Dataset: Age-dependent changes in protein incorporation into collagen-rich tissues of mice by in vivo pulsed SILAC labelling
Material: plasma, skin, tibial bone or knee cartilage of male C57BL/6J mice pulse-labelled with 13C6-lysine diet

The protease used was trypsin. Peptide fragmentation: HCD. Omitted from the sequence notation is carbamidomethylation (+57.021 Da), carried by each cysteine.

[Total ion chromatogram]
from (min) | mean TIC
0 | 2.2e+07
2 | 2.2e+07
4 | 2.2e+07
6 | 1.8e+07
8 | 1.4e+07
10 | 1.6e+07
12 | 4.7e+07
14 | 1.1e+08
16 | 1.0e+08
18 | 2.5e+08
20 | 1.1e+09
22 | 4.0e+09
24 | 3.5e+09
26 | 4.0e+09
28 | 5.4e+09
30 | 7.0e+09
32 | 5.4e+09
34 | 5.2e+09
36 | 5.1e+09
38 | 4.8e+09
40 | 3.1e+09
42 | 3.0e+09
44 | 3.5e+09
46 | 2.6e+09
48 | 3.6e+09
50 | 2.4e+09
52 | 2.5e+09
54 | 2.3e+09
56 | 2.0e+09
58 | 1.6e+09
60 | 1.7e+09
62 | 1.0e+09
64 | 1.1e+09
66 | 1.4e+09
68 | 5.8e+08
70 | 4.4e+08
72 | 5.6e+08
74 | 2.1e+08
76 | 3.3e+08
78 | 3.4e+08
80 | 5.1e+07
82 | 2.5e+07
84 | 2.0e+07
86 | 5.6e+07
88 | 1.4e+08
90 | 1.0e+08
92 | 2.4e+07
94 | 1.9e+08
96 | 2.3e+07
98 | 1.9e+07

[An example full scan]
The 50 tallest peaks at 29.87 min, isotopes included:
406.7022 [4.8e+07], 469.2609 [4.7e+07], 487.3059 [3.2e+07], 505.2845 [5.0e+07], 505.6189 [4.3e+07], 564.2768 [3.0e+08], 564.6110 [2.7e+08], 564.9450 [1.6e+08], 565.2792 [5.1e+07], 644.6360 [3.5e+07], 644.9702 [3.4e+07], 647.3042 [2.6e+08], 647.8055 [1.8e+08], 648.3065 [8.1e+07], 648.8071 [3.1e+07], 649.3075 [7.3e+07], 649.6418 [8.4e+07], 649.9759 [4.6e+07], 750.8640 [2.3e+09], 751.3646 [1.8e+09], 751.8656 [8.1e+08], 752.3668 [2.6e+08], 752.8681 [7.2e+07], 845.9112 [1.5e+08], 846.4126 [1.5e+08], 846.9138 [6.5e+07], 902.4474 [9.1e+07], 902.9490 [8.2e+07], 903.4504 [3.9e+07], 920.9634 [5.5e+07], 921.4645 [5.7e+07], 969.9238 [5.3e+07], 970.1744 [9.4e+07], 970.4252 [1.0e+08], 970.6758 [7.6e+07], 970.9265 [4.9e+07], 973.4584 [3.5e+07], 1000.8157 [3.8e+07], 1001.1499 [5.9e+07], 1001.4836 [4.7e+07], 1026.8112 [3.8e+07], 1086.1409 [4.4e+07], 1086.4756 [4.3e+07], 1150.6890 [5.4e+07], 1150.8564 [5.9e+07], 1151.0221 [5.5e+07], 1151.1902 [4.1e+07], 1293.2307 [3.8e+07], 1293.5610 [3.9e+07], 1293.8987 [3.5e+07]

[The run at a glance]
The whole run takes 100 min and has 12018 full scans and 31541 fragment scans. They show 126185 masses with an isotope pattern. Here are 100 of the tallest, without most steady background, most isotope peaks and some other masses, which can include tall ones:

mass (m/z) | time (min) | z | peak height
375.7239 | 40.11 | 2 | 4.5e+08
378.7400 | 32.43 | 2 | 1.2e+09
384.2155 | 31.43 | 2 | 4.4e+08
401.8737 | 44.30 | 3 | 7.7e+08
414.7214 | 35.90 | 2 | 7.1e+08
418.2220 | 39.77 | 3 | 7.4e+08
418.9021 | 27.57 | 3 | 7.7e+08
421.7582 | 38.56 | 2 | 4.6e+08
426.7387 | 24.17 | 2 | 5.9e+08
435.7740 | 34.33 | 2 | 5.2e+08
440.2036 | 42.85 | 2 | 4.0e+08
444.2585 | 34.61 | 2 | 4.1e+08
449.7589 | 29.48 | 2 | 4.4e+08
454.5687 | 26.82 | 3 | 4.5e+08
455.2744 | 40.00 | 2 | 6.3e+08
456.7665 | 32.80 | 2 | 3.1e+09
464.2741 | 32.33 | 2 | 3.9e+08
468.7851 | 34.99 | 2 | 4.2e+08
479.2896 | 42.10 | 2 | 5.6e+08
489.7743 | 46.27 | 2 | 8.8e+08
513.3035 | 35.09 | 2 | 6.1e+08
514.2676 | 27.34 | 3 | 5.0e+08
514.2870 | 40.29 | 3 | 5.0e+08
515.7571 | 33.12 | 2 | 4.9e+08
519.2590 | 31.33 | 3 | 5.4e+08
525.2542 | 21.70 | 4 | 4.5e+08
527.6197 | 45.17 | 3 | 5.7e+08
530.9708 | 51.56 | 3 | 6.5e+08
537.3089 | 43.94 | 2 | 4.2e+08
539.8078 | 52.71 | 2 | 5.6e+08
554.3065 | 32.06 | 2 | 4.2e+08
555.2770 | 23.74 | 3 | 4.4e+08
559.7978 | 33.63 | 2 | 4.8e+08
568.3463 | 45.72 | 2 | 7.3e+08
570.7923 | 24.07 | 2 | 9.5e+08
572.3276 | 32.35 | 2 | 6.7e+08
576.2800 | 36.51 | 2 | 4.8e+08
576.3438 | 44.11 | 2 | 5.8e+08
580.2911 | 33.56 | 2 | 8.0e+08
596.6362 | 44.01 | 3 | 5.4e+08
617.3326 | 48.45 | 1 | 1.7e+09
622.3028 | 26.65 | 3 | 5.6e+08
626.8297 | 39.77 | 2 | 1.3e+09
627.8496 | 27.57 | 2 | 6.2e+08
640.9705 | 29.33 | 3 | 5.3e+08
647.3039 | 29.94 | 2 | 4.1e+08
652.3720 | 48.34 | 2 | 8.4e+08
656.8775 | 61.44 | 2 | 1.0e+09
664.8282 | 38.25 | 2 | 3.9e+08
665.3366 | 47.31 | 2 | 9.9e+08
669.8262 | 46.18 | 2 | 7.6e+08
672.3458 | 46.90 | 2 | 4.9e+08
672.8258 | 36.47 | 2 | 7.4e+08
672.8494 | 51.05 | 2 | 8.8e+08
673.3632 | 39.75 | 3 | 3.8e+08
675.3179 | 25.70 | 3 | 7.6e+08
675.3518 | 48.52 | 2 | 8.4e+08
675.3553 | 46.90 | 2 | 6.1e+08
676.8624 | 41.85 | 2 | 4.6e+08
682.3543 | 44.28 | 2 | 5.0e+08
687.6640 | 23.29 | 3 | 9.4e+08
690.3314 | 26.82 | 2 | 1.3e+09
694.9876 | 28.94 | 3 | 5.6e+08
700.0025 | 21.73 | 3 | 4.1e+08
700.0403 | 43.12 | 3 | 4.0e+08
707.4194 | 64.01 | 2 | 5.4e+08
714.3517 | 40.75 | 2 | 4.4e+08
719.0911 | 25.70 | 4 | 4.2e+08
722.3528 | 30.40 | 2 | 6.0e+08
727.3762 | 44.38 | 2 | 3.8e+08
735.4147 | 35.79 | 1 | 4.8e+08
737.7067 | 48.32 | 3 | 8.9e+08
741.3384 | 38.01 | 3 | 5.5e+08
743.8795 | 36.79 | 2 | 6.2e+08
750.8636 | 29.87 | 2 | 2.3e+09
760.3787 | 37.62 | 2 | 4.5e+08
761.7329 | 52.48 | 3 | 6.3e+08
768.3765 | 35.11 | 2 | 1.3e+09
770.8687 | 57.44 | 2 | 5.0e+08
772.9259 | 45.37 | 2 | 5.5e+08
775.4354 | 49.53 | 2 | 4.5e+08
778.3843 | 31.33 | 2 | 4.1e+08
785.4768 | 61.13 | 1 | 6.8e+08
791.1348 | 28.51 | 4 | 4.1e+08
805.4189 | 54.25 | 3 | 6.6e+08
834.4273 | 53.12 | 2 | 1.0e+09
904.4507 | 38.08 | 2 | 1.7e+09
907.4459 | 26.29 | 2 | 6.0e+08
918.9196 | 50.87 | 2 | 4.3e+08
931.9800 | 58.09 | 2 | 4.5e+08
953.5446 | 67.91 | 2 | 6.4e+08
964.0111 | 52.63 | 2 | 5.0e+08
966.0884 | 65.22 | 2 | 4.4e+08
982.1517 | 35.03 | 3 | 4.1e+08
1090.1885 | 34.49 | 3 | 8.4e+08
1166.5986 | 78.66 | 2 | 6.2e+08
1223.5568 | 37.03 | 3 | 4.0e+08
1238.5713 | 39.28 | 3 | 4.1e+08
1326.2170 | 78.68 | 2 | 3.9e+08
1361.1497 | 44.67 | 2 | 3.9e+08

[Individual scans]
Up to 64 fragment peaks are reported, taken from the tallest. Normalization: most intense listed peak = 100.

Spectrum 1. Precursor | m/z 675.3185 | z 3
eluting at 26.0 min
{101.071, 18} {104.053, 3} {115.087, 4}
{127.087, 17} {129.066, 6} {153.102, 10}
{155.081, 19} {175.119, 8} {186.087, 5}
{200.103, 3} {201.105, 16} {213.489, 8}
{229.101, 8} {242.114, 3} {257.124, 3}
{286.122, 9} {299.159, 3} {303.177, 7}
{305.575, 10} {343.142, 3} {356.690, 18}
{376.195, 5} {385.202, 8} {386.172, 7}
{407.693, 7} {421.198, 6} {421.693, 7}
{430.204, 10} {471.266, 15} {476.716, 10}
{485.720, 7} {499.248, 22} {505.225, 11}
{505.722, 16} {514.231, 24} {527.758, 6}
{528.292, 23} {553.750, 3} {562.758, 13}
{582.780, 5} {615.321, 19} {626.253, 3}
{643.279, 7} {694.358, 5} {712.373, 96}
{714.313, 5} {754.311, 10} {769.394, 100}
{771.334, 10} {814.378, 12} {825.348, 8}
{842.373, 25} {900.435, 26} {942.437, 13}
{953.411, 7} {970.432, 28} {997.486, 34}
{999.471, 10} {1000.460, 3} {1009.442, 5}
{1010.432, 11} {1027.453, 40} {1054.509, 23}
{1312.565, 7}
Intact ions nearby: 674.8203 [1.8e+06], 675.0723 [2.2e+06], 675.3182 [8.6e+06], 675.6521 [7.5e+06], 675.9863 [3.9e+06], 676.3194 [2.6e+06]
Proposed sequence: QGDRGEAGAQGPMGPSGPAGAR
Match confidence: 99%
Assigned peaks: 175.119: y1; 303.177: y3; 471.266: y5; 528.292: y6; 615.321: y7; 712.373: y8; 356.690: y8++; 769.394: y9; 385.202: y9++; 900.435: y10; 997.486: y11; 499.248: y11++; 1054.509: y12; 527.758: y12++; 186.087: b2; 514.231: b5; 643.279: b6; 714.313: b7; 771.334: b8; 386.172: b8++; 842.373: b9; 421.693: b9++; 970.432: b10; 485.720: b10++; 1027.453: b11; 562.758: b12++; 1312.565: b14; 299.159: y7-H2O++; 694.358: y8-H2O; 376.195: y9-H2O++; 582.780: y13-H2O++; 626.253: b6-NH3; 754.311: b8-NH3; 825.348: b9-NH3; 953.411: b10-NH3; 476.716: b10-H2O++; 1009.442: b11-H2O; 1010.432: b11-NH3; 505.225: b11-H2O++; 505.722: b11-NH3++; 553.750: b12-H2O++; 101.071: a1; 814.378: a9; 942.437: a10; 999.471: a11; 127.087: int GP-CO; 129.066: int AG; 155.081: int GP; 200.103: int AQ; 201.105: int PM-CO; 229.101: int PM; 242.114: int GPS; 257.124: int GAQ; 286.122: int GPM; 343.142: int GPMG; 104.053: immonium M; 1000.460: a11 13C

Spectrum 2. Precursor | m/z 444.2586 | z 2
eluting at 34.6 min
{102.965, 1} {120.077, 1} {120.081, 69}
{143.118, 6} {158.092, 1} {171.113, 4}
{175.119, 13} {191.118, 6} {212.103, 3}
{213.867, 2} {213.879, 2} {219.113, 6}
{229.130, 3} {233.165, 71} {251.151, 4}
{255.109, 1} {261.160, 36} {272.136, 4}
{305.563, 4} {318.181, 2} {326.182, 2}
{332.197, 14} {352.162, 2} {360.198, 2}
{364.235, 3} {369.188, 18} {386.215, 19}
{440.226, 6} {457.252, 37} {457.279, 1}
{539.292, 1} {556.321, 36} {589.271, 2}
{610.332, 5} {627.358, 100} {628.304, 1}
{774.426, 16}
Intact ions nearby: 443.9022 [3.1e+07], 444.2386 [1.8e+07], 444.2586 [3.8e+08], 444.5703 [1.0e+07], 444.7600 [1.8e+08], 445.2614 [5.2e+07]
Proposed sequence: LFAVAPNR
Match confidence: 99%
Assigned peaks: 175.119: y1; 386.215: y3; 457.252: y4; 229.130: y4++; 556.321: y5; 627.358: y6; 774.426: y7; 261.160: b2; 332.197: b3; 158.092: y1-NH3; 272.136: y2-NH3; 369.188: y3-NH3; 440.226: y4-NH3; 539.292: y5-NH3; 610.332: y6-NH3; 233.165: a2; 143.118: int AV-CO; 171.113: int AV; 191.118: int FA-CO; 212.103: int PN; 219.113: int FA; 318.181: int FAV; 120.081: immonium F

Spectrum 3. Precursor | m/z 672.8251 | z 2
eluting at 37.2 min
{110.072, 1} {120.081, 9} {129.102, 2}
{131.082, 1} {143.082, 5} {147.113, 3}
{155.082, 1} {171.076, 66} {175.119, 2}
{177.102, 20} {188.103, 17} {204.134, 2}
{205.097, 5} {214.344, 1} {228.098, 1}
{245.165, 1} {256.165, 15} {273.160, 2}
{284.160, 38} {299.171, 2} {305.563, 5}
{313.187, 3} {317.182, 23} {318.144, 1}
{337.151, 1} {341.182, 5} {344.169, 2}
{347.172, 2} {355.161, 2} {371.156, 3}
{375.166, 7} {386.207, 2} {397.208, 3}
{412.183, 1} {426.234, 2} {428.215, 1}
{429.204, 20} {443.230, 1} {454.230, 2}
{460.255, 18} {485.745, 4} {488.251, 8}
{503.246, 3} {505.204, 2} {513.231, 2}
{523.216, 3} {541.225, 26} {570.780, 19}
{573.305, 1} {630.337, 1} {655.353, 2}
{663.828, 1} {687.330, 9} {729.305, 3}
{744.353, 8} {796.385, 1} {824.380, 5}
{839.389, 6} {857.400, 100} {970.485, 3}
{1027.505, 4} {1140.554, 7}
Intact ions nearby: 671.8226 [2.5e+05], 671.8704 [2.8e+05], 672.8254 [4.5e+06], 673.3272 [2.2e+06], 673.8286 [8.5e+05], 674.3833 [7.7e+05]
Proposed sequence: GFP[+15.9949]GLP[+15.9949]GPSGEP[+15.9949]GK
Match confidence: 90%
Assigned peaks: 147.113: y1; 204.134: y2; 317.182: y3; 503.246: y5; 687.330: y7; 344.169: y7++; 744.353: y8; 857.400: y9; 429.204: y9++; 970.485: y10; 485.745: y10++; 1027.505: y11; 1140.554: y12; 570.780: y12++; 205.097: b2; 318.144: b3; 375.166: b4; 488.251: b5; 129.102: y1-H2O; 299.171: y3-H2O; 428.215: y4-H2O; 839.389: y9-H2O; 177.102: a2; 347.172: a4; 460.255: a5; 143.082: int P[+15.9949]G-CO; 155.082: int GP; 171.076: int P[+15.9949]G; 284.160: int P[+15.9949]GL; 341.182: int GLP[+15.9949]G; 355.161: int P[+15.9949]GPS; 371.156: int PSGE; 397.208: int P[+15.9949]GLP[+15.9949]; 412.183: int P[+15.9949]GPSG; 454.230: int P[+15.9949]GLP[+15.9949]G; 541.225: int P[+15.9949]GPSGE; 120.081: immonium F

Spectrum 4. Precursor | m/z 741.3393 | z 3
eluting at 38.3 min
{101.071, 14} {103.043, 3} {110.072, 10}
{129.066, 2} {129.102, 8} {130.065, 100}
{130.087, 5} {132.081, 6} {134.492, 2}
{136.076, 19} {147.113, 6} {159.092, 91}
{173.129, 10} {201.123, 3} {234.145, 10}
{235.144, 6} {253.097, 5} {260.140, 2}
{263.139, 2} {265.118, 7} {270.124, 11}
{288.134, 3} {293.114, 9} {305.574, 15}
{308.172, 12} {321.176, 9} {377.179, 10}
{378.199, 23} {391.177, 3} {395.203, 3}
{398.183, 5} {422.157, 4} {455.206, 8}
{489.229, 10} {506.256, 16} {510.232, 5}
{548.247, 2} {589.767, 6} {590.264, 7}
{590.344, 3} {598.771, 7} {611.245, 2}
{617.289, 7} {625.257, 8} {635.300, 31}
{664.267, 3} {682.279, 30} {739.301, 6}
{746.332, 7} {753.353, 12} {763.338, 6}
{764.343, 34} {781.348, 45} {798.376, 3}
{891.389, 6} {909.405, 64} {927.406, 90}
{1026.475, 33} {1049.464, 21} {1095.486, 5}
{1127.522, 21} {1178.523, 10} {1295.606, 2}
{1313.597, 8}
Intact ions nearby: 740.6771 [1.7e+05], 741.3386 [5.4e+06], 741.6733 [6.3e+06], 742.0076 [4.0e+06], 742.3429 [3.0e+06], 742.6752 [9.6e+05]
Proposed sequence: VAHSDDGVQWTVYEEQGSSK
Match confidence: 99%
Assigned peaks: 147.113: y1; 234.145: y2; 321.176: y3; 378.199: y4; 506.256: y5; 635.300: y6; 764.343: y7; 927.406: y8; 1026.475: y9; 1127.522: y10; 1313.597: y11; 308.172: b3; 395.203: b4; 510.232: b5; 625.257: b6; 682.279: b7; 781.348: b8; 391.177: b8++; 909.405: b9; 455.206: b9++; 1095.486: b10; 548.247: b10++; 598.771: b11++; 1295.606: b12; 129.102: y1-H2O; 130.087: y1-NH3; 489.229: y5-NH3; 617.289: y6-H2O; 746.332: y7-H2O; 664.267: b7-H2O; 763.338: b8-H2O; 891.389: b9-H2O; 1178.523: b11-H2O; 589.767: b11-H2O++; 753.353: a8; 173.129: int TV-CO; 201.123: int TV; 235.144: int VY-CO; 260.140: int WT-CO; 263.139: int VY; 265.118: int YE-CO; 270.124: int WT-H2O; 288.134: int WT; 293.114: int YE; 422.157: int YEE; 101.071: immonium Q; 110.072: immonium H; 136.076: immonium Y; 159.092: immonium W; 590.264: b11-H2O++ 13C

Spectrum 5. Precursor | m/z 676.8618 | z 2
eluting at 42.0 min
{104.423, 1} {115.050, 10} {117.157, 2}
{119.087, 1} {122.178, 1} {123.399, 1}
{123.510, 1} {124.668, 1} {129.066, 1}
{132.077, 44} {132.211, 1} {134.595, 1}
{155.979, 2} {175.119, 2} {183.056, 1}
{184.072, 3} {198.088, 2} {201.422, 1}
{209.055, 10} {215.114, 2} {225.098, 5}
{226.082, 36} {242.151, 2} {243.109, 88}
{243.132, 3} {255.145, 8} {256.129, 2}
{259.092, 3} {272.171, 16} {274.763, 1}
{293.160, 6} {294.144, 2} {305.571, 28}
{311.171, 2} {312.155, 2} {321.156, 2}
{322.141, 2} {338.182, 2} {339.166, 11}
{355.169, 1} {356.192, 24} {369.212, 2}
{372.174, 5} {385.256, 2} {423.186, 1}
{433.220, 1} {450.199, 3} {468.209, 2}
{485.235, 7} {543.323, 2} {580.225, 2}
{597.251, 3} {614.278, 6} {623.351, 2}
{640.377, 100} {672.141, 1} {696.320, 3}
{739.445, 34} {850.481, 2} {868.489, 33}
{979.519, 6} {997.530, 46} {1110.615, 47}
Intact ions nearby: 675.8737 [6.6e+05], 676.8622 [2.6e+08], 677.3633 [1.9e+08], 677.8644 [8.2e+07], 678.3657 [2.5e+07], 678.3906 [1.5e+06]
Proposed sequence: NQLEEVPSALPR
Match confidence: 99%
Assigned peaks: 175.119: y1; 272.171: y2; 385.256: y3; 543.323: y5; 640.377: y6; 739.445: y7; 868.489: y8; 997.530: y9; 1110.615: y10; 243.109: b2; 356.192: b3; 485.235: b4; 614.278: b5; 255.145: y2-NH3; 623.351: y6-NH3; 850.481: y8-H2O; 979.519: y9-H2O; 225.098: b2-H2O; 226.082: b2-NH3; 338.182: b3-H2O; 339.166: b3-NH3; 468.209: b4-NH3; 597.251: b5-NH3; 696.320: b6-NH3; 215.114: a2; 242.151: int QL; 243.132: int LE; 256.129: int PSA; 259.092: int EE; 369.212: int PSAL; 372.174: int LEE

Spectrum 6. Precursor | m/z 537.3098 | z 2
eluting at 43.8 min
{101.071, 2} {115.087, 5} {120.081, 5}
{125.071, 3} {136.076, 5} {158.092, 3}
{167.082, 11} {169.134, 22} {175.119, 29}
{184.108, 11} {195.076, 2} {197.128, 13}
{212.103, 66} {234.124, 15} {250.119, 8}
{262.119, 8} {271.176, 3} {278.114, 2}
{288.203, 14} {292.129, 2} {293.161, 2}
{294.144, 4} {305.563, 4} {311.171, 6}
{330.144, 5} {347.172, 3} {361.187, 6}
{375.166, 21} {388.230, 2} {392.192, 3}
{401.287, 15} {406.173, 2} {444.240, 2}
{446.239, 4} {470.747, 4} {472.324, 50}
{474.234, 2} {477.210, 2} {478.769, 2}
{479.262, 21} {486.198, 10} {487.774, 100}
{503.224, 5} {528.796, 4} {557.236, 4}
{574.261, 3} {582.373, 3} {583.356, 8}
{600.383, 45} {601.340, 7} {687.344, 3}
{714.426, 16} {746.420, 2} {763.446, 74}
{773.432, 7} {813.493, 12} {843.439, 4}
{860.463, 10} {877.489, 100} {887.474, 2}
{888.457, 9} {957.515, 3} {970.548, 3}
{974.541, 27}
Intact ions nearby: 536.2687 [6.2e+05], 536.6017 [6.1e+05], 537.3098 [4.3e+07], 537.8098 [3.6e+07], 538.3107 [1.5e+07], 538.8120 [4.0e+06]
Proposed sequence: VPNYQALLR
Match confidence: 99%
Assigned peaks: 175.119: y1; 288.203: y2; 401.287: y3; 472.324: y4; 600.383: y5; 763.446: y6; 877.489: y7; 974.541: y8; 487.774: y8++; 197.128: b2; 311.171: b3; 474.234: b4; 158.092: y1-NH3; 271.176: y2-NH3; 583.356: y5-NH3; 746.420: y6-NH3; 860.463: y7-NH3; 957.515: y8-NH3; 479.262: y8-NH3++; 293.161: b3-H2O; 294.144: b3-NH3; 169.134: a2; 446.239: a4; 528.796: p-NH3++; 184.108: int PN-CO; 212.103: int PN; 250.119: int NY-CO; 278.114: int NY; 292.129: int YQ; 375.166: int PNY; 406.173: int NYQ; 477.210: int NYQA; 503.224: int PNYQ; 574.261: int PNYQA; 687.344: int PNYQAL; 101.071: immonium Q; 136.076: immonium Y
Probably co-isolated: NFVINVVNR/2 at m/z 537.81, with 262.119: b2; 361.187: b3; 388.230: y3; 601.340: y5; 714.426: y6; 813.493: y7

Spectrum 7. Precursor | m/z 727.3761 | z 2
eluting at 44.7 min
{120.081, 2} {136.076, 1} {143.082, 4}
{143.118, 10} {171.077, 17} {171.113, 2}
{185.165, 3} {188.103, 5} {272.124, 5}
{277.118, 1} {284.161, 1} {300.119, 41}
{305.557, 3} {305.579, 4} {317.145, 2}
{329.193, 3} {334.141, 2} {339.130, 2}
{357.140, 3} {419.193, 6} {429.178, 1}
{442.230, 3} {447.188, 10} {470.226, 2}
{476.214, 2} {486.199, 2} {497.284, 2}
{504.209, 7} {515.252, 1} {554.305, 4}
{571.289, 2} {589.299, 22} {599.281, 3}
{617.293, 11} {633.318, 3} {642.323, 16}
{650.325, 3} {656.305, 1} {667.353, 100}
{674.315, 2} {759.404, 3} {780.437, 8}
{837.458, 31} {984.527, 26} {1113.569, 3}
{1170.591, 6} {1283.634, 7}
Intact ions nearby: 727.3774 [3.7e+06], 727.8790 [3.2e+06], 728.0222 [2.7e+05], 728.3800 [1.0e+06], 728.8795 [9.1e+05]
Proposed sequence: GLP[+15.9949]GEFGLP[+15.9949]GPAGPR
Match confidence: 90%
Assigned peaks: 329.193: y3; 497.284: y5; 554.305: y6; 667.353: y7; 780.437: y8; 837.458: y9; 984.527: y10; 1113.569: y11; 1170.591: y12; 1283.634: y13; 642.323: y13++; 171.113: b2; 284.161: b3; 470.226: b5; 617.293: b6; 674.315: b7; 650.325: y7-NH3; 633.318: y13-H2O++; 599.281: b6-H2O; 656.305: b7-H2O; 143.118: a2; 442.230: a5; 589.299: a6; 143.082: int P[+15.9949]G-CO; 171.077: int P[+15.9949]G; 277.118: int EF; 300.119: int P[+15.9949]GE; 334.141: int GEF; 447.188: int P[+15.9949]GEF; 504.209: int P[+15.9949]GEFG; 120.081: immonium F

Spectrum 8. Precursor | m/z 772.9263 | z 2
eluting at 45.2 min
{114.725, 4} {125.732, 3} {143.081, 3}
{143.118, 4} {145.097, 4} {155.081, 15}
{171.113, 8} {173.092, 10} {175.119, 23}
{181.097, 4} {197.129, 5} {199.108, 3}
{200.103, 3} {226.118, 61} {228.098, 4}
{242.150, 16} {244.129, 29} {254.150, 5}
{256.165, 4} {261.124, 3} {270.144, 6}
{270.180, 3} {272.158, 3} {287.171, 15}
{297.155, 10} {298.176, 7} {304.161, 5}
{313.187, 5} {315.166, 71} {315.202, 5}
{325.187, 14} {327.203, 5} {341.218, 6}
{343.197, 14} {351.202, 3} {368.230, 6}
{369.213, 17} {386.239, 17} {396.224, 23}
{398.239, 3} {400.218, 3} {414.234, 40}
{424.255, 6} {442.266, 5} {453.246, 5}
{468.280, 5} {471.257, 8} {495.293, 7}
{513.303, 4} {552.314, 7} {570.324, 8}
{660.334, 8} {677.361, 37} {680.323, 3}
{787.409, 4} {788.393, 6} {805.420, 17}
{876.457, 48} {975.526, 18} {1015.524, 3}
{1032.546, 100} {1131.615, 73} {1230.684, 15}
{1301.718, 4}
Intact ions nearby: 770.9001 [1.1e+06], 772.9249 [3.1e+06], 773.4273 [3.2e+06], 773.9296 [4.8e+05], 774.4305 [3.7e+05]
Proposed sequence: ATAAVVGVAQPYLER
Match confidence: 99%
Assigned peaks: 175.119: y1; 304.161: y2; 677.361: y5; 805.420: y6; 876.457: y7; 975.526: y8; 1032.546: y9; 1131.615: y10; 1230.684: y11; 1301.718: y12; 173.092: b2; 244.129: b3; 315.166: b4; 414.234: b5; 513.303: b6; 570.324: b7; 400.218: y3-NH3; 660.334: y5-NH3; 787.409: y6-H2O; 788.393: y6-NH3; 1015.524: y9-NH3; 155.081: b2-H2O; 226.118: b3-H2O; 297.155: b4-H2O; 396.224: b5-H2O; 495.293: b6-H2O; 552.314: b7-H2O; 145.097: a2; 287.171: a4; 386.239: a5; 143.081: int AA; 143.118: int AV-CO; 171.113: int AV; 200.103: int AQ; 242.150: int AAV; 256.165: int VVG; 261.124: int PY; 270.180: int AVV; 327.203: int AVVG; 341.218: int AAVV; 343.197: int TAAV

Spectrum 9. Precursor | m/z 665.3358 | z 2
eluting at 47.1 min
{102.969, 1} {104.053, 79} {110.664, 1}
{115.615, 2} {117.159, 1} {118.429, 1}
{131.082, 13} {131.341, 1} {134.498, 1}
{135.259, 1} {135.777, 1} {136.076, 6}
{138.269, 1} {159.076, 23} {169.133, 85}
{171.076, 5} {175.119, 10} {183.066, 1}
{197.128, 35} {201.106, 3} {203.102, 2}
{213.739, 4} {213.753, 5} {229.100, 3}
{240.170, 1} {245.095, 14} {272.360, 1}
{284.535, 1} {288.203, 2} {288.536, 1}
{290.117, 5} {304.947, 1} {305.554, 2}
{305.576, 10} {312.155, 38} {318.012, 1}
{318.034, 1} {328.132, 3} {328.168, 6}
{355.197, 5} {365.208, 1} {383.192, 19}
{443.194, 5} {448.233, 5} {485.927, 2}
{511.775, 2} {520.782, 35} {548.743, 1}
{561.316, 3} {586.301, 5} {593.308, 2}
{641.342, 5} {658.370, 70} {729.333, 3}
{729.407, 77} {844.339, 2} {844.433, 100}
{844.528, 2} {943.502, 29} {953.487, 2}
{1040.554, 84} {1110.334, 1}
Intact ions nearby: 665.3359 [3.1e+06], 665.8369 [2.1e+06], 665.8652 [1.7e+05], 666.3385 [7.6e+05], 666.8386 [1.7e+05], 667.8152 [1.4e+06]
Proposed sequence: SAMPVDAPLCLR
Match confidence: 99%
Assigned peaks: 175.119: y1; 288.203: y2; 448.233: y3; 561.316: y4; 658.370: y5; 729.407: y6; 365.208: y6++; 844.433: y7; 943.502: y8; 1040.554: y9; 520.782: y9++; 586.301: y10++; 159.076: b2; 290.117: b3; 641.342: y5-NH3; 511.775: y9-H2O++; 131.082: a2; 169.133: int PV-CO; 197.128: int PV; 201.106: int MP-CO; 229.100: int MP; 312.155: int PVD; 328.168: int MPV; 383.192: int PVDA; 443.194: int MPVD; 104.053: immonium M

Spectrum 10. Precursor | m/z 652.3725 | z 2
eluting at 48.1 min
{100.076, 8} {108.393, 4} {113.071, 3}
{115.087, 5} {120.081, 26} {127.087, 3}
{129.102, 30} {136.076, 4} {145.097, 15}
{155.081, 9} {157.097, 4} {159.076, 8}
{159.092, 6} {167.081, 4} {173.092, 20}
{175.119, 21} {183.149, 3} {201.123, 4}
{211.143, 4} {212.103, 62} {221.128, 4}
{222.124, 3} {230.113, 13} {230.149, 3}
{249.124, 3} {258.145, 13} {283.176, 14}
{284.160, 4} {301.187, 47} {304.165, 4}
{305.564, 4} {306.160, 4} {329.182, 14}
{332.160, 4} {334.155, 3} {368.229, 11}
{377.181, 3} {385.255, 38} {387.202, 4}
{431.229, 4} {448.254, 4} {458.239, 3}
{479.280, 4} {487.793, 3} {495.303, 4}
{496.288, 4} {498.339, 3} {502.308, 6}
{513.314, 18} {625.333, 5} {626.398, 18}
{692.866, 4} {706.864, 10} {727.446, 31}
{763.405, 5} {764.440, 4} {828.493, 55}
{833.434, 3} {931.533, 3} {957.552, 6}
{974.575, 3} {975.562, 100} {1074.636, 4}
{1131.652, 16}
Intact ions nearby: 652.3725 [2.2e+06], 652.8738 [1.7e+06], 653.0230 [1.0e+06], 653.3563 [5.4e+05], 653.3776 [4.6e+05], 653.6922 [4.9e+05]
Proposed sequence: ATGVFTTLQPLR
Match confidence: 99%
Assigned peaks: 175.119: y1; 385.255: y3; 513.314: y4; 626.398: y5; 727.446: y6; 828.493: y7; 975.562: y8; 1074.636: y9; 1131.652: y10; 173.092: b2; 230.113: b3; 329.182: b4; 368.229: y3-NH3; 495.303: y4-H2O; 496.288: y4-NH3; 957.552: y8-H2O; 479.280: y8-H2O++; 155.081: b2-H2O; 212.103: b3-H2O; 458.239: b5-H2O; 145.097: a2; 301.187: a4; 129.102: int GV-CO; 157.097: int GV; 159.076: int TG; 183.149: int PL-CO; 211.143: int PL; 221.128: int FT-CO; 249.124: int FT; 258.145: int TGV; 304.165: int GVF; 120.081: immonium F

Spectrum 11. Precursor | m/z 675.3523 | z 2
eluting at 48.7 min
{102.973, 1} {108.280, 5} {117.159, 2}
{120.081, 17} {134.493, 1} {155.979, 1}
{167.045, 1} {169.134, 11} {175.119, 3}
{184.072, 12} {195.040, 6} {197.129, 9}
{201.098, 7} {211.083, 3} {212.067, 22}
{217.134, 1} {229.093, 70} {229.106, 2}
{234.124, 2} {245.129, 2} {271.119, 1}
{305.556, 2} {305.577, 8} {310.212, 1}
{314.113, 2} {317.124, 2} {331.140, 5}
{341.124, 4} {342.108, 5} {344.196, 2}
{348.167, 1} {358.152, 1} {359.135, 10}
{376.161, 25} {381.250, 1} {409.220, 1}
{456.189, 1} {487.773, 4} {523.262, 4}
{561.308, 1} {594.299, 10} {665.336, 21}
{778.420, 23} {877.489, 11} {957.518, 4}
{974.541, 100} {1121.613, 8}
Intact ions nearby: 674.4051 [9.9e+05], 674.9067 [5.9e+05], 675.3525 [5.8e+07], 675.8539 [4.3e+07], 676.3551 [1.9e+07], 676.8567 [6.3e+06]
Proposed sequence: NNFPVLAANSFR
Match confidence: 99%
Assigned peaks: 175.119: y1; 409.220: y3; 523.262: y4; 594.299: y5; 665.336: y6; 778.420: y7; 877.489: y8; 974.541: y9; 487.773: y9++; 1121.613: y10; 561.308: y10++; 229.093: b2; 376.161: b3; 957.518: y9-NH3; 211.083: b2-H2O; 212.067: b2-NH3; 358.152: b3-H2O; 359.135: b3-NH3; 456.189: b4-NH3; 201.098: a2; 348.167: a3; 169.134: int PV-CO; 197.129: int PV; 217.134: int FP-CO; 245.129: int FP; 310.212: int PVL; 344.196: int FPV; 381.250: int PVLA; 120.081: immonium F

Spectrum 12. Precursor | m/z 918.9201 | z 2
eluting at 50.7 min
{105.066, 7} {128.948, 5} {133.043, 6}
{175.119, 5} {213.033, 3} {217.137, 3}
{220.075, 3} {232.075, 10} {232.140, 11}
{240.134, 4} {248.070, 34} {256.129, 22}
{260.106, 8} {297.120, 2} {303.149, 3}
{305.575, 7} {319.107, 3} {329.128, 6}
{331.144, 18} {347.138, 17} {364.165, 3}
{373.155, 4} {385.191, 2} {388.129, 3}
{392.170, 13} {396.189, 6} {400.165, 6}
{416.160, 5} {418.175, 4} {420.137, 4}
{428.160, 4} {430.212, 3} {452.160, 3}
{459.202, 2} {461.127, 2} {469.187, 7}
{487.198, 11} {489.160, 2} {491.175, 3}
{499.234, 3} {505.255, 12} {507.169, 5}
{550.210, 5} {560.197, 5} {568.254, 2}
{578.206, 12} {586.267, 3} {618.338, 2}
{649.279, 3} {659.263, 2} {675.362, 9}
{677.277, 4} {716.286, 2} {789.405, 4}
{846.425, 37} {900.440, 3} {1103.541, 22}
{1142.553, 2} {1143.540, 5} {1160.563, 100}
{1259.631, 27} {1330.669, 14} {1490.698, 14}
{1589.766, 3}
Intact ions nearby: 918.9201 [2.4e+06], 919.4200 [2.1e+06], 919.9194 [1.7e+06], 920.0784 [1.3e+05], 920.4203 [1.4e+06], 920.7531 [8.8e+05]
Proposed sequence: SCVCAVGWAGNGLLCGR
Match confidence: 99%
Assigned peaks: 175.119: y1; 232.140: y2; 392.170: y3; 505.255: y4; 618.338: y5; 675.362: y6; 789.405: y7; 846.425: y8; 1103.541: y10; 1160.563: y11; 1259.631: y12; 1330.669: y13; 1490.698: y14; 1589.766: y15; 248.070: b2; 347.138: b3; 507.169: b4; 578.206: b5; 677.277: b6; 900.440: y9-NH3; 1143.540: y11-NH3; 329.128: b3-H2O; 489.160: b4-H2O; 560.197: b5-H2O; 659.263: b6-H2O; 716.286: b7-H2O; 220.075: a2; 550.210: a5; 649.279: a6; 232.075: int CA; 260.106: int CV; 331.144: int VCA; 420.137: int CVC; 430.212: int VCAV; 491.175: int CVCA; 133.043: immonium C(cam)

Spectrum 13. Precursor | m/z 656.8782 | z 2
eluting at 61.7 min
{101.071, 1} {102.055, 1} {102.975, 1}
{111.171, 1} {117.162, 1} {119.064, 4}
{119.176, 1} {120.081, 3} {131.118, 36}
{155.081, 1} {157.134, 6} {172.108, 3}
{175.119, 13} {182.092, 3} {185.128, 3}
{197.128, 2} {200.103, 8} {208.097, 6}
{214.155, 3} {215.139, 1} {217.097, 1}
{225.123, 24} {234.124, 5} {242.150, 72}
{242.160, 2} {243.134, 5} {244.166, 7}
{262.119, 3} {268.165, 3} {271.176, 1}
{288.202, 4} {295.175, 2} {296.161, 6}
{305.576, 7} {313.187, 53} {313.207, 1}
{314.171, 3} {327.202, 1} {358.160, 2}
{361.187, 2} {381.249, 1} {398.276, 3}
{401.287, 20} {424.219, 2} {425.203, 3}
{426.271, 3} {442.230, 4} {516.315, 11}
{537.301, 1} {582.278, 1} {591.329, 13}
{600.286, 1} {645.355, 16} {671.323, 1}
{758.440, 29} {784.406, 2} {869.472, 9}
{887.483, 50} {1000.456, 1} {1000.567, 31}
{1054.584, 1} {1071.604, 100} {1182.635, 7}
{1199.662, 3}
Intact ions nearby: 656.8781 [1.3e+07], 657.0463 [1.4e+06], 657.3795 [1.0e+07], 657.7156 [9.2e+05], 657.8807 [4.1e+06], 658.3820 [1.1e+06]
Proposed sequence: IQAIELEDLLR
Match confidence: 99%
Assigned peaks: 175.119: y1; 288.202: y2; 401.287: y3; 516.315: y4; 645.355: y5; 758.440: y6; 887.483: y7; 1000.567: y8; 1071.604: y9; 1199.662: y10; 242.150: b2; 313.187: b3; 426.271: b4; 271.176: y2-NH3; 869.472: y7-H2O; 1054.584: y9-NH3; 1182.635: y10-NH3; 591.329: y10-H2O++; 225.123: b2-NH3; 295.175: b3-H2O; 296.161: b3-NH3; 537.301: b5-H2O; 214.155: a2; 398.276: a4; 157.134: int AI-CO; 172.108: int QA-CO; 185.128: int AI; 200.103: int QA; 215.139: int IE-CO; 243.134: int IE; 314.171: int AIE; 358.160: int LED; 442.230: int QAIE; 101.071: immonium Q; 102.055: immonium E

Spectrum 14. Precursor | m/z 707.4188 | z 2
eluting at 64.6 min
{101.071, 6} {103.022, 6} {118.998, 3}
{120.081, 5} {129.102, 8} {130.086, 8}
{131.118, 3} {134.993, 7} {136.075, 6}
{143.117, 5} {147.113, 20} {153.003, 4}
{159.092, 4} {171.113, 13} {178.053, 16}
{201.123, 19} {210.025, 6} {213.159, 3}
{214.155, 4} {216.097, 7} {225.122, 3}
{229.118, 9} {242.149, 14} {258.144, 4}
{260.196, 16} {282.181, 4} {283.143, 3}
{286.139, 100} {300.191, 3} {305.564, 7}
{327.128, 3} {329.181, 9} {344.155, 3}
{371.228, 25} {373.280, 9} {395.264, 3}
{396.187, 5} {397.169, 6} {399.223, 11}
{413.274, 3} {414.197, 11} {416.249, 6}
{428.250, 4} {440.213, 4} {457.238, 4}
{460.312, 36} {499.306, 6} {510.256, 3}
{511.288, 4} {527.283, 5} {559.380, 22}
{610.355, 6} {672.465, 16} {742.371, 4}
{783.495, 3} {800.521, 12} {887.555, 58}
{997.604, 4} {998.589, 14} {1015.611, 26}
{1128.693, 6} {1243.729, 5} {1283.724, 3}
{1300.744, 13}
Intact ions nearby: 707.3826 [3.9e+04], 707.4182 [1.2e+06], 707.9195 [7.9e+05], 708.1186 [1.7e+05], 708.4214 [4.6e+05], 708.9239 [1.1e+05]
Proposed sequence: IGDLQSQIVSLLK
Match confidence: 99%
Assigned peaks: 147.113: y1; 260.196: y2; 373.280: y3; 460.312: y4; 559.380: y5; 672.465: y6; 800.521: y7; 887.555: y8; 1015.611: y9; 1128.693: y10; 1243.729: y11; 1300.744: y12; 171.113: b2; 286.139: b3; 399.223: b4; 527.283: b5; 742.371: b7; 129.102: y1-H2O; 130.086: y1-NH3; 783.495: y7-NH3; 997.604: y9-H2O; 998.589: y9-NH3; 499.306: y9-H2O++; 1283.724: y12-NH3; 510.256: b5-NH3; 143.117: a2; 258.144: a3; 371.228: a4; 201.123: int SL; 213.159: int IV; 214.155: int LQ-CO; 216.097: int QS; 229.118: int DL; 242.149: int LQ; 282.181: int IVS-H2O; 300.191: int IVS; 329.181: int LQS; 344.155: int QSQ; 413.274: int IVSL; 414.197: int GDLQ; 428.250: int SQIV; 457.238: int LQSQ; 101.071: immonium Q

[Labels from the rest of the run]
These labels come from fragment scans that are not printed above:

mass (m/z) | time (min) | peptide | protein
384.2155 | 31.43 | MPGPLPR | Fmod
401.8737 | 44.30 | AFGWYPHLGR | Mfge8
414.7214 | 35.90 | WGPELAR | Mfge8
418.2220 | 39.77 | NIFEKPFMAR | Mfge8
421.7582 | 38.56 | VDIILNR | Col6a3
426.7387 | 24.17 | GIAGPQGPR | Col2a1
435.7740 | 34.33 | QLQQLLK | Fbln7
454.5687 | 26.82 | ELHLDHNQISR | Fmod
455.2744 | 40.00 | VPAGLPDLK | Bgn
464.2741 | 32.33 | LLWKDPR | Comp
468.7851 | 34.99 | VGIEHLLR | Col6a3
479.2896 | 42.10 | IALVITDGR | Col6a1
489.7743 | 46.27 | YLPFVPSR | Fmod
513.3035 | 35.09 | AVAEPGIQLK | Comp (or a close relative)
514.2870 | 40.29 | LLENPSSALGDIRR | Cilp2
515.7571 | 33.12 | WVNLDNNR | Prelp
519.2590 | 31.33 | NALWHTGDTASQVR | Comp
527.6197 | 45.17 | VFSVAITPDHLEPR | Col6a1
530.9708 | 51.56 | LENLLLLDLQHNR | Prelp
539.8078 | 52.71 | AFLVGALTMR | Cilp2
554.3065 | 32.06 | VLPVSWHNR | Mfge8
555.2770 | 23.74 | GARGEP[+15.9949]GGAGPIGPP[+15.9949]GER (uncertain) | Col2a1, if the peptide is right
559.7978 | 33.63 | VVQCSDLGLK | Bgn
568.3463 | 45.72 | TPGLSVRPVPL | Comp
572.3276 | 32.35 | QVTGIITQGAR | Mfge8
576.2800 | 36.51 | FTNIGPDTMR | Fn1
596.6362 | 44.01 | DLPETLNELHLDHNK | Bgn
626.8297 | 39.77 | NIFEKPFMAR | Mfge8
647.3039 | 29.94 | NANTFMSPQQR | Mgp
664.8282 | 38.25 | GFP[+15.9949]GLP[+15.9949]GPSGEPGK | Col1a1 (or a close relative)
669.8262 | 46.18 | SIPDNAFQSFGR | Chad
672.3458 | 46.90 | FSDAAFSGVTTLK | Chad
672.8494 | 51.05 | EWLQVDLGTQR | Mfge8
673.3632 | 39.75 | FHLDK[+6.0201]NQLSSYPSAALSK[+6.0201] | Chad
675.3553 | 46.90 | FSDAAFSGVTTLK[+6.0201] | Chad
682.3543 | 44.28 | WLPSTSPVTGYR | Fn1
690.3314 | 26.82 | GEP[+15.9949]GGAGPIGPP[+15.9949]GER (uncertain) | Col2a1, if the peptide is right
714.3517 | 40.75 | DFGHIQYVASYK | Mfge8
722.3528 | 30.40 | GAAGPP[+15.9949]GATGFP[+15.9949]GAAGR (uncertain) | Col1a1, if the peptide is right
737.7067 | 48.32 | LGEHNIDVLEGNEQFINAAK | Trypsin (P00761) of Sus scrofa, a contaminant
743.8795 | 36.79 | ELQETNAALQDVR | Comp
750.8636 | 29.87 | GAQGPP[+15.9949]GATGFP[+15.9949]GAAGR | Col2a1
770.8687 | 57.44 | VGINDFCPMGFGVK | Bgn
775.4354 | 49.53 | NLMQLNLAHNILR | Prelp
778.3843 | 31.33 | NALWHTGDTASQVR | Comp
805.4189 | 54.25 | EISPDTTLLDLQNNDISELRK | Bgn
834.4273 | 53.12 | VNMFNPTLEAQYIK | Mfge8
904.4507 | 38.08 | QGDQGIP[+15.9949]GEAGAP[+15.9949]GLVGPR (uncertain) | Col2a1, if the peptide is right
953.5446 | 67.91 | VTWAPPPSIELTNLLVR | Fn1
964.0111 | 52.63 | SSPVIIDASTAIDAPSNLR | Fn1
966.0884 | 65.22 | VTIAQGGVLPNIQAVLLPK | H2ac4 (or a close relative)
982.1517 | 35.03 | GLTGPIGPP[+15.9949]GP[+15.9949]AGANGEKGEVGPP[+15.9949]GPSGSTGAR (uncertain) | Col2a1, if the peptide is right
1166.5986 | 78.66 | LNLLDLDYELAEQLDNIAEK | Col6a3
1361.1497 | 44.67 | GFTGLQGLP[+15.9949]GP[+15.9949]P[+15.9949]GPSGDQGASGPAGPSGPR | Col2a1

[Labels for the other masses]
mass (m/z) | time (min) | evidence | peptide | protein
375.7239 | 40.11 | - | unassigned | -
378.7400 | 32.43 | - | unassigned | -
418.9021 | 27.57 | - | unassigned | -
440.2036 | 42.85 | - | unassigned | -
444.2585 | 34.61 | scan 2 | LFAVAPNR | Col6a2
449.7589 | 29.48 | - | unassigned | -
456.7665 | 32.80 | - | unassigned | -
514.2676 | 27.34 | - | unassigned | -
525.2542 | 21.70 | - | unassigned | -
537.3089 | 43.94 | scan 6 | VPNYQALLR | Col6a1
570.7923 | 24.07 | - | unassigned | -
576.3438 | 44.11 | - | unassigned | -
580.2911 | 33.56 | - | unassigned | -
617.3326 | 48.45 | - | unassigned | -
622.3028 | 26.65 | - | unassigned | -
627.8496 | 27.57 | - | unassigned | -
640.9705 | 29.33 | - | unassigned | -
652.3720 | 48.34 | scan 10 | ATGVFTTLQPLR | Fn1
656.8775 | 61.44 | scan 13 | IQAIELEDLLR | Bgn
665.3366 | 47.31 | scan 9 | SAMPVDAPLCLR | Fmod
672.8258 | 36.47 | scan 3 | GFP[+15.9949]GLP[+15.9949]GPSGEP[+15.9949]GK | Col1a1 (or a close relative)
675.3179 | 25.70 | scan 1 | QGDRGEAGAQGPMGPSGPAGAR | Col2a1
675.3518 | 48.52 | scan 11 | NNFPVLAANSFR | Chad
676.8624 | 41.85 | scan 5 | NQLEEVPSALPR | Prelp
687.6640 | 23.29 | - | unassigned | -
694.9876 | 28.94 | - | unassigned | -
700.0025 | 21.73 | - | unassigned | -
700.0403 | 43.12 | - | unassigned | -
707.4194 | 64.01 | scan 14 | IGDLQSQIVSLLK | Col6a3
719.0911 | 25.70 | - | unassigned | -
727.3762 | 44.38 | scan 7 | GLP[+15.9949]GEFGLP[+15.9949]GPAGPR | Col1a2
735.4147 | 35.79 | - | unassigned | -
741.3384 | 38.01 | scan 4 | VAHSDDGVQWTVYEEQGSSK | Mfge8
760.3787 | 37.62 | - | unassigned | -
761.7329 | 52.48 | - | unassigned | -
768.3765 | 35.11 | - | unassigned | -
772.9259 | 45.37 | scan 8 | ATAAVVGVAQPYLER | Cilp2
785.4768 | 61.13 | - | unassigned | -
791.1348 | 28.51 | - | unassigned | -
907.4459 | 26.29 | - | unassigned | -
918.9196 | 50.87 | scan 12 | SCVCAVGWAGNGLLCGR | Comp
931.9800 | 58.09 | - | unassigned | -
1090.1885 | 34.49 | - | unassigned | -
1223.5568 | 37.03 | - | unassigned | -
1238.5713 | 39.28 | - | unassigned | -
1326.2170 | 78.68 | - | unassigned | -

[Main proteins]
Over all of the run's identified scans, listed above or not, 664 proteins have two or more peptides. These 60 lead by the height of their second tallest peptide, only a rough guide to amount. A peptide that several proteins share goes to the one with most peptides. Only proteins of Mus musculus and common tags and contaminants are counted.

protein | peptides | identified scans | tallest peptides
Collagen alpha-1(II) chain (Col2a1, P28481) | 84 | 186 | 2.3e+09 1.7e+09 1.3e+09
Lactadherin (Mfge8, P21956) | 57 | 125 | 1.3e+09 1.0e+09 8.8e+08
Trypsin (P00761, Sus scrofa), a common contaminant | 13 | 31 | 1.5e+09 8.9e+08 2.6e+08
Fibromodulin (Fmod, P50608) | 34 | 68 | 9.9e+08 8.8e+08 4.5e+08
Chondroadherin (Chad, O55226) | 41 | 103 | 8.4e+08 7.6e+08 6.1e+08
Biglycan (Bgn, P28653) | 53 | 164 | 1.0e+09 6.6e+08 6.3e+08
Fibronectin (Fn1, P11276) | 192 | 398 | 8.4e+08 6.4e+08 5.7e+08
Cartilage oligomeric matrix protein (Comp, Q9R0G6) | 67 | 142 | 7.3e+08 6.2e+08 6.1e+08
Collagen alpha-1(I) chain (Col1a1, P11087) | 59 | 123 | 7.4e+08 6.0e+08 3.6e+08
Collagen alpha-1(VI) chain (Col6a1, Q04857) | 76 | 145 | 5.7e+08 5.6e+08 4.2e+08
Cartilage intermediate layer protein 2 (Cilp2, D3Z7H8) | 73 | 110 | 5.6e+08 5.5e+08 5.0e+08
Collagen alpha-3(VI) chain (Col6a3, E9PWQ3) | 257 | 479 | 6.2e+08 5.4e+08 4.6e+08
Prolargin (Prelp, Q9JK53) | 66 | 129 | 6.5e+08 4.9e+08 4.6e+08
Histone H2A type 1-B (H2ac4, C0HKE1) (or a close relative) | 16 | 23 | 8.1e+08 4.4e+08 3.7e+08
Matrix Gla protein (Mgp, P19788) | 7 | 11 | 4.3e+08 4.1e+08 3.7e+07
Collagen alpha-2(I) chain (Col1a2, Q01149) | 37 | 56 | 3.8e+08 3.6e+08 3.2e+08
Collagen alpha-2(VI) chain (Col6a2, Q02788) | 56 | 102 | 4.1e+08 3.5e+08 3.4e+08
Histone H2B type 1-C/E/G (H2bc4, Q6ZWY9) (or a close relative) | 17 | 38 | 9.8e+08 3.5e+08 8.2e+07
Aggrecan core protein (Acan, Q61282) | 58 | 107 | 3.4e+08 2.8e+08 2.7e+08
Collagen alpha-1(IX) chain (Col9a1, Q05722) | 35 | 59 | 3.5e+08 2.7e+08 1.3e+08
Decorin (Dcn, P28654) | 32 | 71 | 2.3e+08 2.2e+08 1.8e+08
Collagen alpha-1(XII) chain (Col12a1, Q60847) | 164 | 228 | 2.3e+08 1.8e+08 1.2e+08
Collagen alpha-1(III) chain (Col3a1, P08121) | 40 | 63 | 1.8e+08 1.8e+08 1.3e+08
C-type lectin domain family 3 member A (Clec3a, Q9EPW4) | 20 | 36 | 2.2e+08 1.8e+08 1.2e+08
SPARC (Sparc, P07214) | 15 | 25 | 1.6e+08 1.6e+08 9.6e+07
Beta-globin (Hbb-bs, A8DUK4) | 14 | 26 | 2.5e+08 1.5e+08 1.0e+08
Collagen alpha-1(X) chain (Col10a1, Q05306) | 24 | 40 | 2.9e+08 1.4e+08 6.4e+07
Proteoglycan 4 (Prg4, Q9JM99) | 32 | 50 | 1.6e+08 1.3e+08 1.1e+08
Histone H4 (H4c1, P62806) | 12 | 22 | 1.4e+08 1.3e+08 8.0e+07
Actin, cytoplasmic 1 (Actb, P60710) | 27 | 39 | 2.1e+08 1.2e+08 8.2e+07
Histone H3.3 (H3-3a, P84244) (or a close relative) | 6 | 7 | 2.9e+08 1.2e+08 2.8e+07
Vimentin (Vim, P20152) | 54 | 82 | 1.0e+08 9.5e+07 8.5e+07
Basement membrane-specific heparan sulfate proteoglycan core protein (Hspg2, Q05793) | 152 | 224 | 9.0e+07 8.3e+07 8.0e+07
Glyceraldehyde-3-phosphate dehydrogenase (Gapdh, P16858) | 27 | 37 | 1.2e+08 8.1e+07 5.9e+07
Collagen alpha-1(XI) chain (Col11a1, Q61245) | 17 | 25 | 2.7e+08 8.0e+07 1.7e+07
Clusterin (Clu, Q06890) | 28 | 47 | 3.1e+08 7.9e+07 7.9e+07
Hyaluronan and proteoglycan link protein 1 (Hapln1, Q9QUP5) | 26 | 40 | 9.1e+07 7.4e+07 6.9e+07
Osteomodulin (Omd, O35103) | 12 | 20 | 9.7e+07 7.1e+07 6.6e+07
Osteopontin (Spp1, P10923) | 22 | 31 | 6.5e+07 6.1e+07 4.9e+07
Collagen alpha-2(IX) chain (Col9a2, Q07643) | 5 | 9 | 2.2e+08 6.0e+07 4.7e+07
Creatine kinase M-type (Ckm, P07310) | 22 | 36 | 6.1e+07 5.7e+07 2.6e+07
Cartilage intermediate layer protein 1 (Cilp, Q66K08) | 42 | 55 | 6.1e+07 5.5e+07 3.3e+07
Collagen, type IX, alpha 3 (Col9a3, A2ACT7) | 8 | 16 | 1.3e+08 5.5e+07 3.6e+07
Melanotransferrin (Meltf, Q9R0R1) | 37 | 58 | 6.5e+07 5.4e+07 4.9e+07
Elongation factor 1-alpha 1 (Eef1a1, P10126) | 9 | 14 | 5.8e+08 5.3e+07 1.3e+07
Myosin-4 (Myh4, Q5SX39) | 109 | 165 | 6.7e+07 5.0e+07 4.0e+07
Histone H1.3 (H1-3, P43277) | 15 | 22 | 2.0e+08 4.9e+07 4.7e+07
Pyruvate kinase PKM (Pkm, P52480) | 31 | 49 | 5.5e+07 4.6e+07 2.5e+07
Collagen alpha-2(XI) chain (Col11a2, Q64739) | 19 | 28 | 8.4e+07 4.4e+07 3.8e+07
Fibrillin-1 (Fbn1, Q61554) | 81 | 108 | 5.5e+07 4.3e+07 3.9e+07
Prelamin-A/C (Lmna, P48678) | 37 | 54 | 6.5e+07 4.1e+07 3.3e+07
L-lactate dehydrogenase A chain (Ldha, P06151) | 24 | 31 | 5.1e+07 3.8e+07 2.9e+07
Collagen alpha-2(V) chain (Col5a2, Q3U962) | 15 | 15 | 6.6e+07 3.5e+07 3.4e+07
Thrombospondin-1 (Thbs1, P35441) | 39 | 53 | 4.7e+07 3.4e+07 3.3e+07
Mimecan (Ogn, Q62000) | 13 | 20 | 8.8e+07 3.3e+07 2.1e+07
Sushi repeat-containing protein SRPX2 (Srpx2, Q8R054) | 27 | 45 | 4.2e+07 3.0e+07 3.0e+07
Alpha globin 1 (Hba-a1, Q91VB8) | 11 | 19 | 5.7e+07 3.0e+07 2.5e+07
Fructose-bisphosphate aldolase A (Aldoa, P05064) | 24 | 34 | 5.8e+07 2.9e+07 2.1e+07
Myosin light chain 1/3, skeletal muscle isoform (Myl1, P05977) | 17 | 21 | 1.6e+08 2.7e+07 1.3e+07
Leukocyte cell-derived chemotaxin 1 (Cnmd, Q9Z1F6) | 6 | 9 | 5.3e+07 2.7e+07 1.5e+07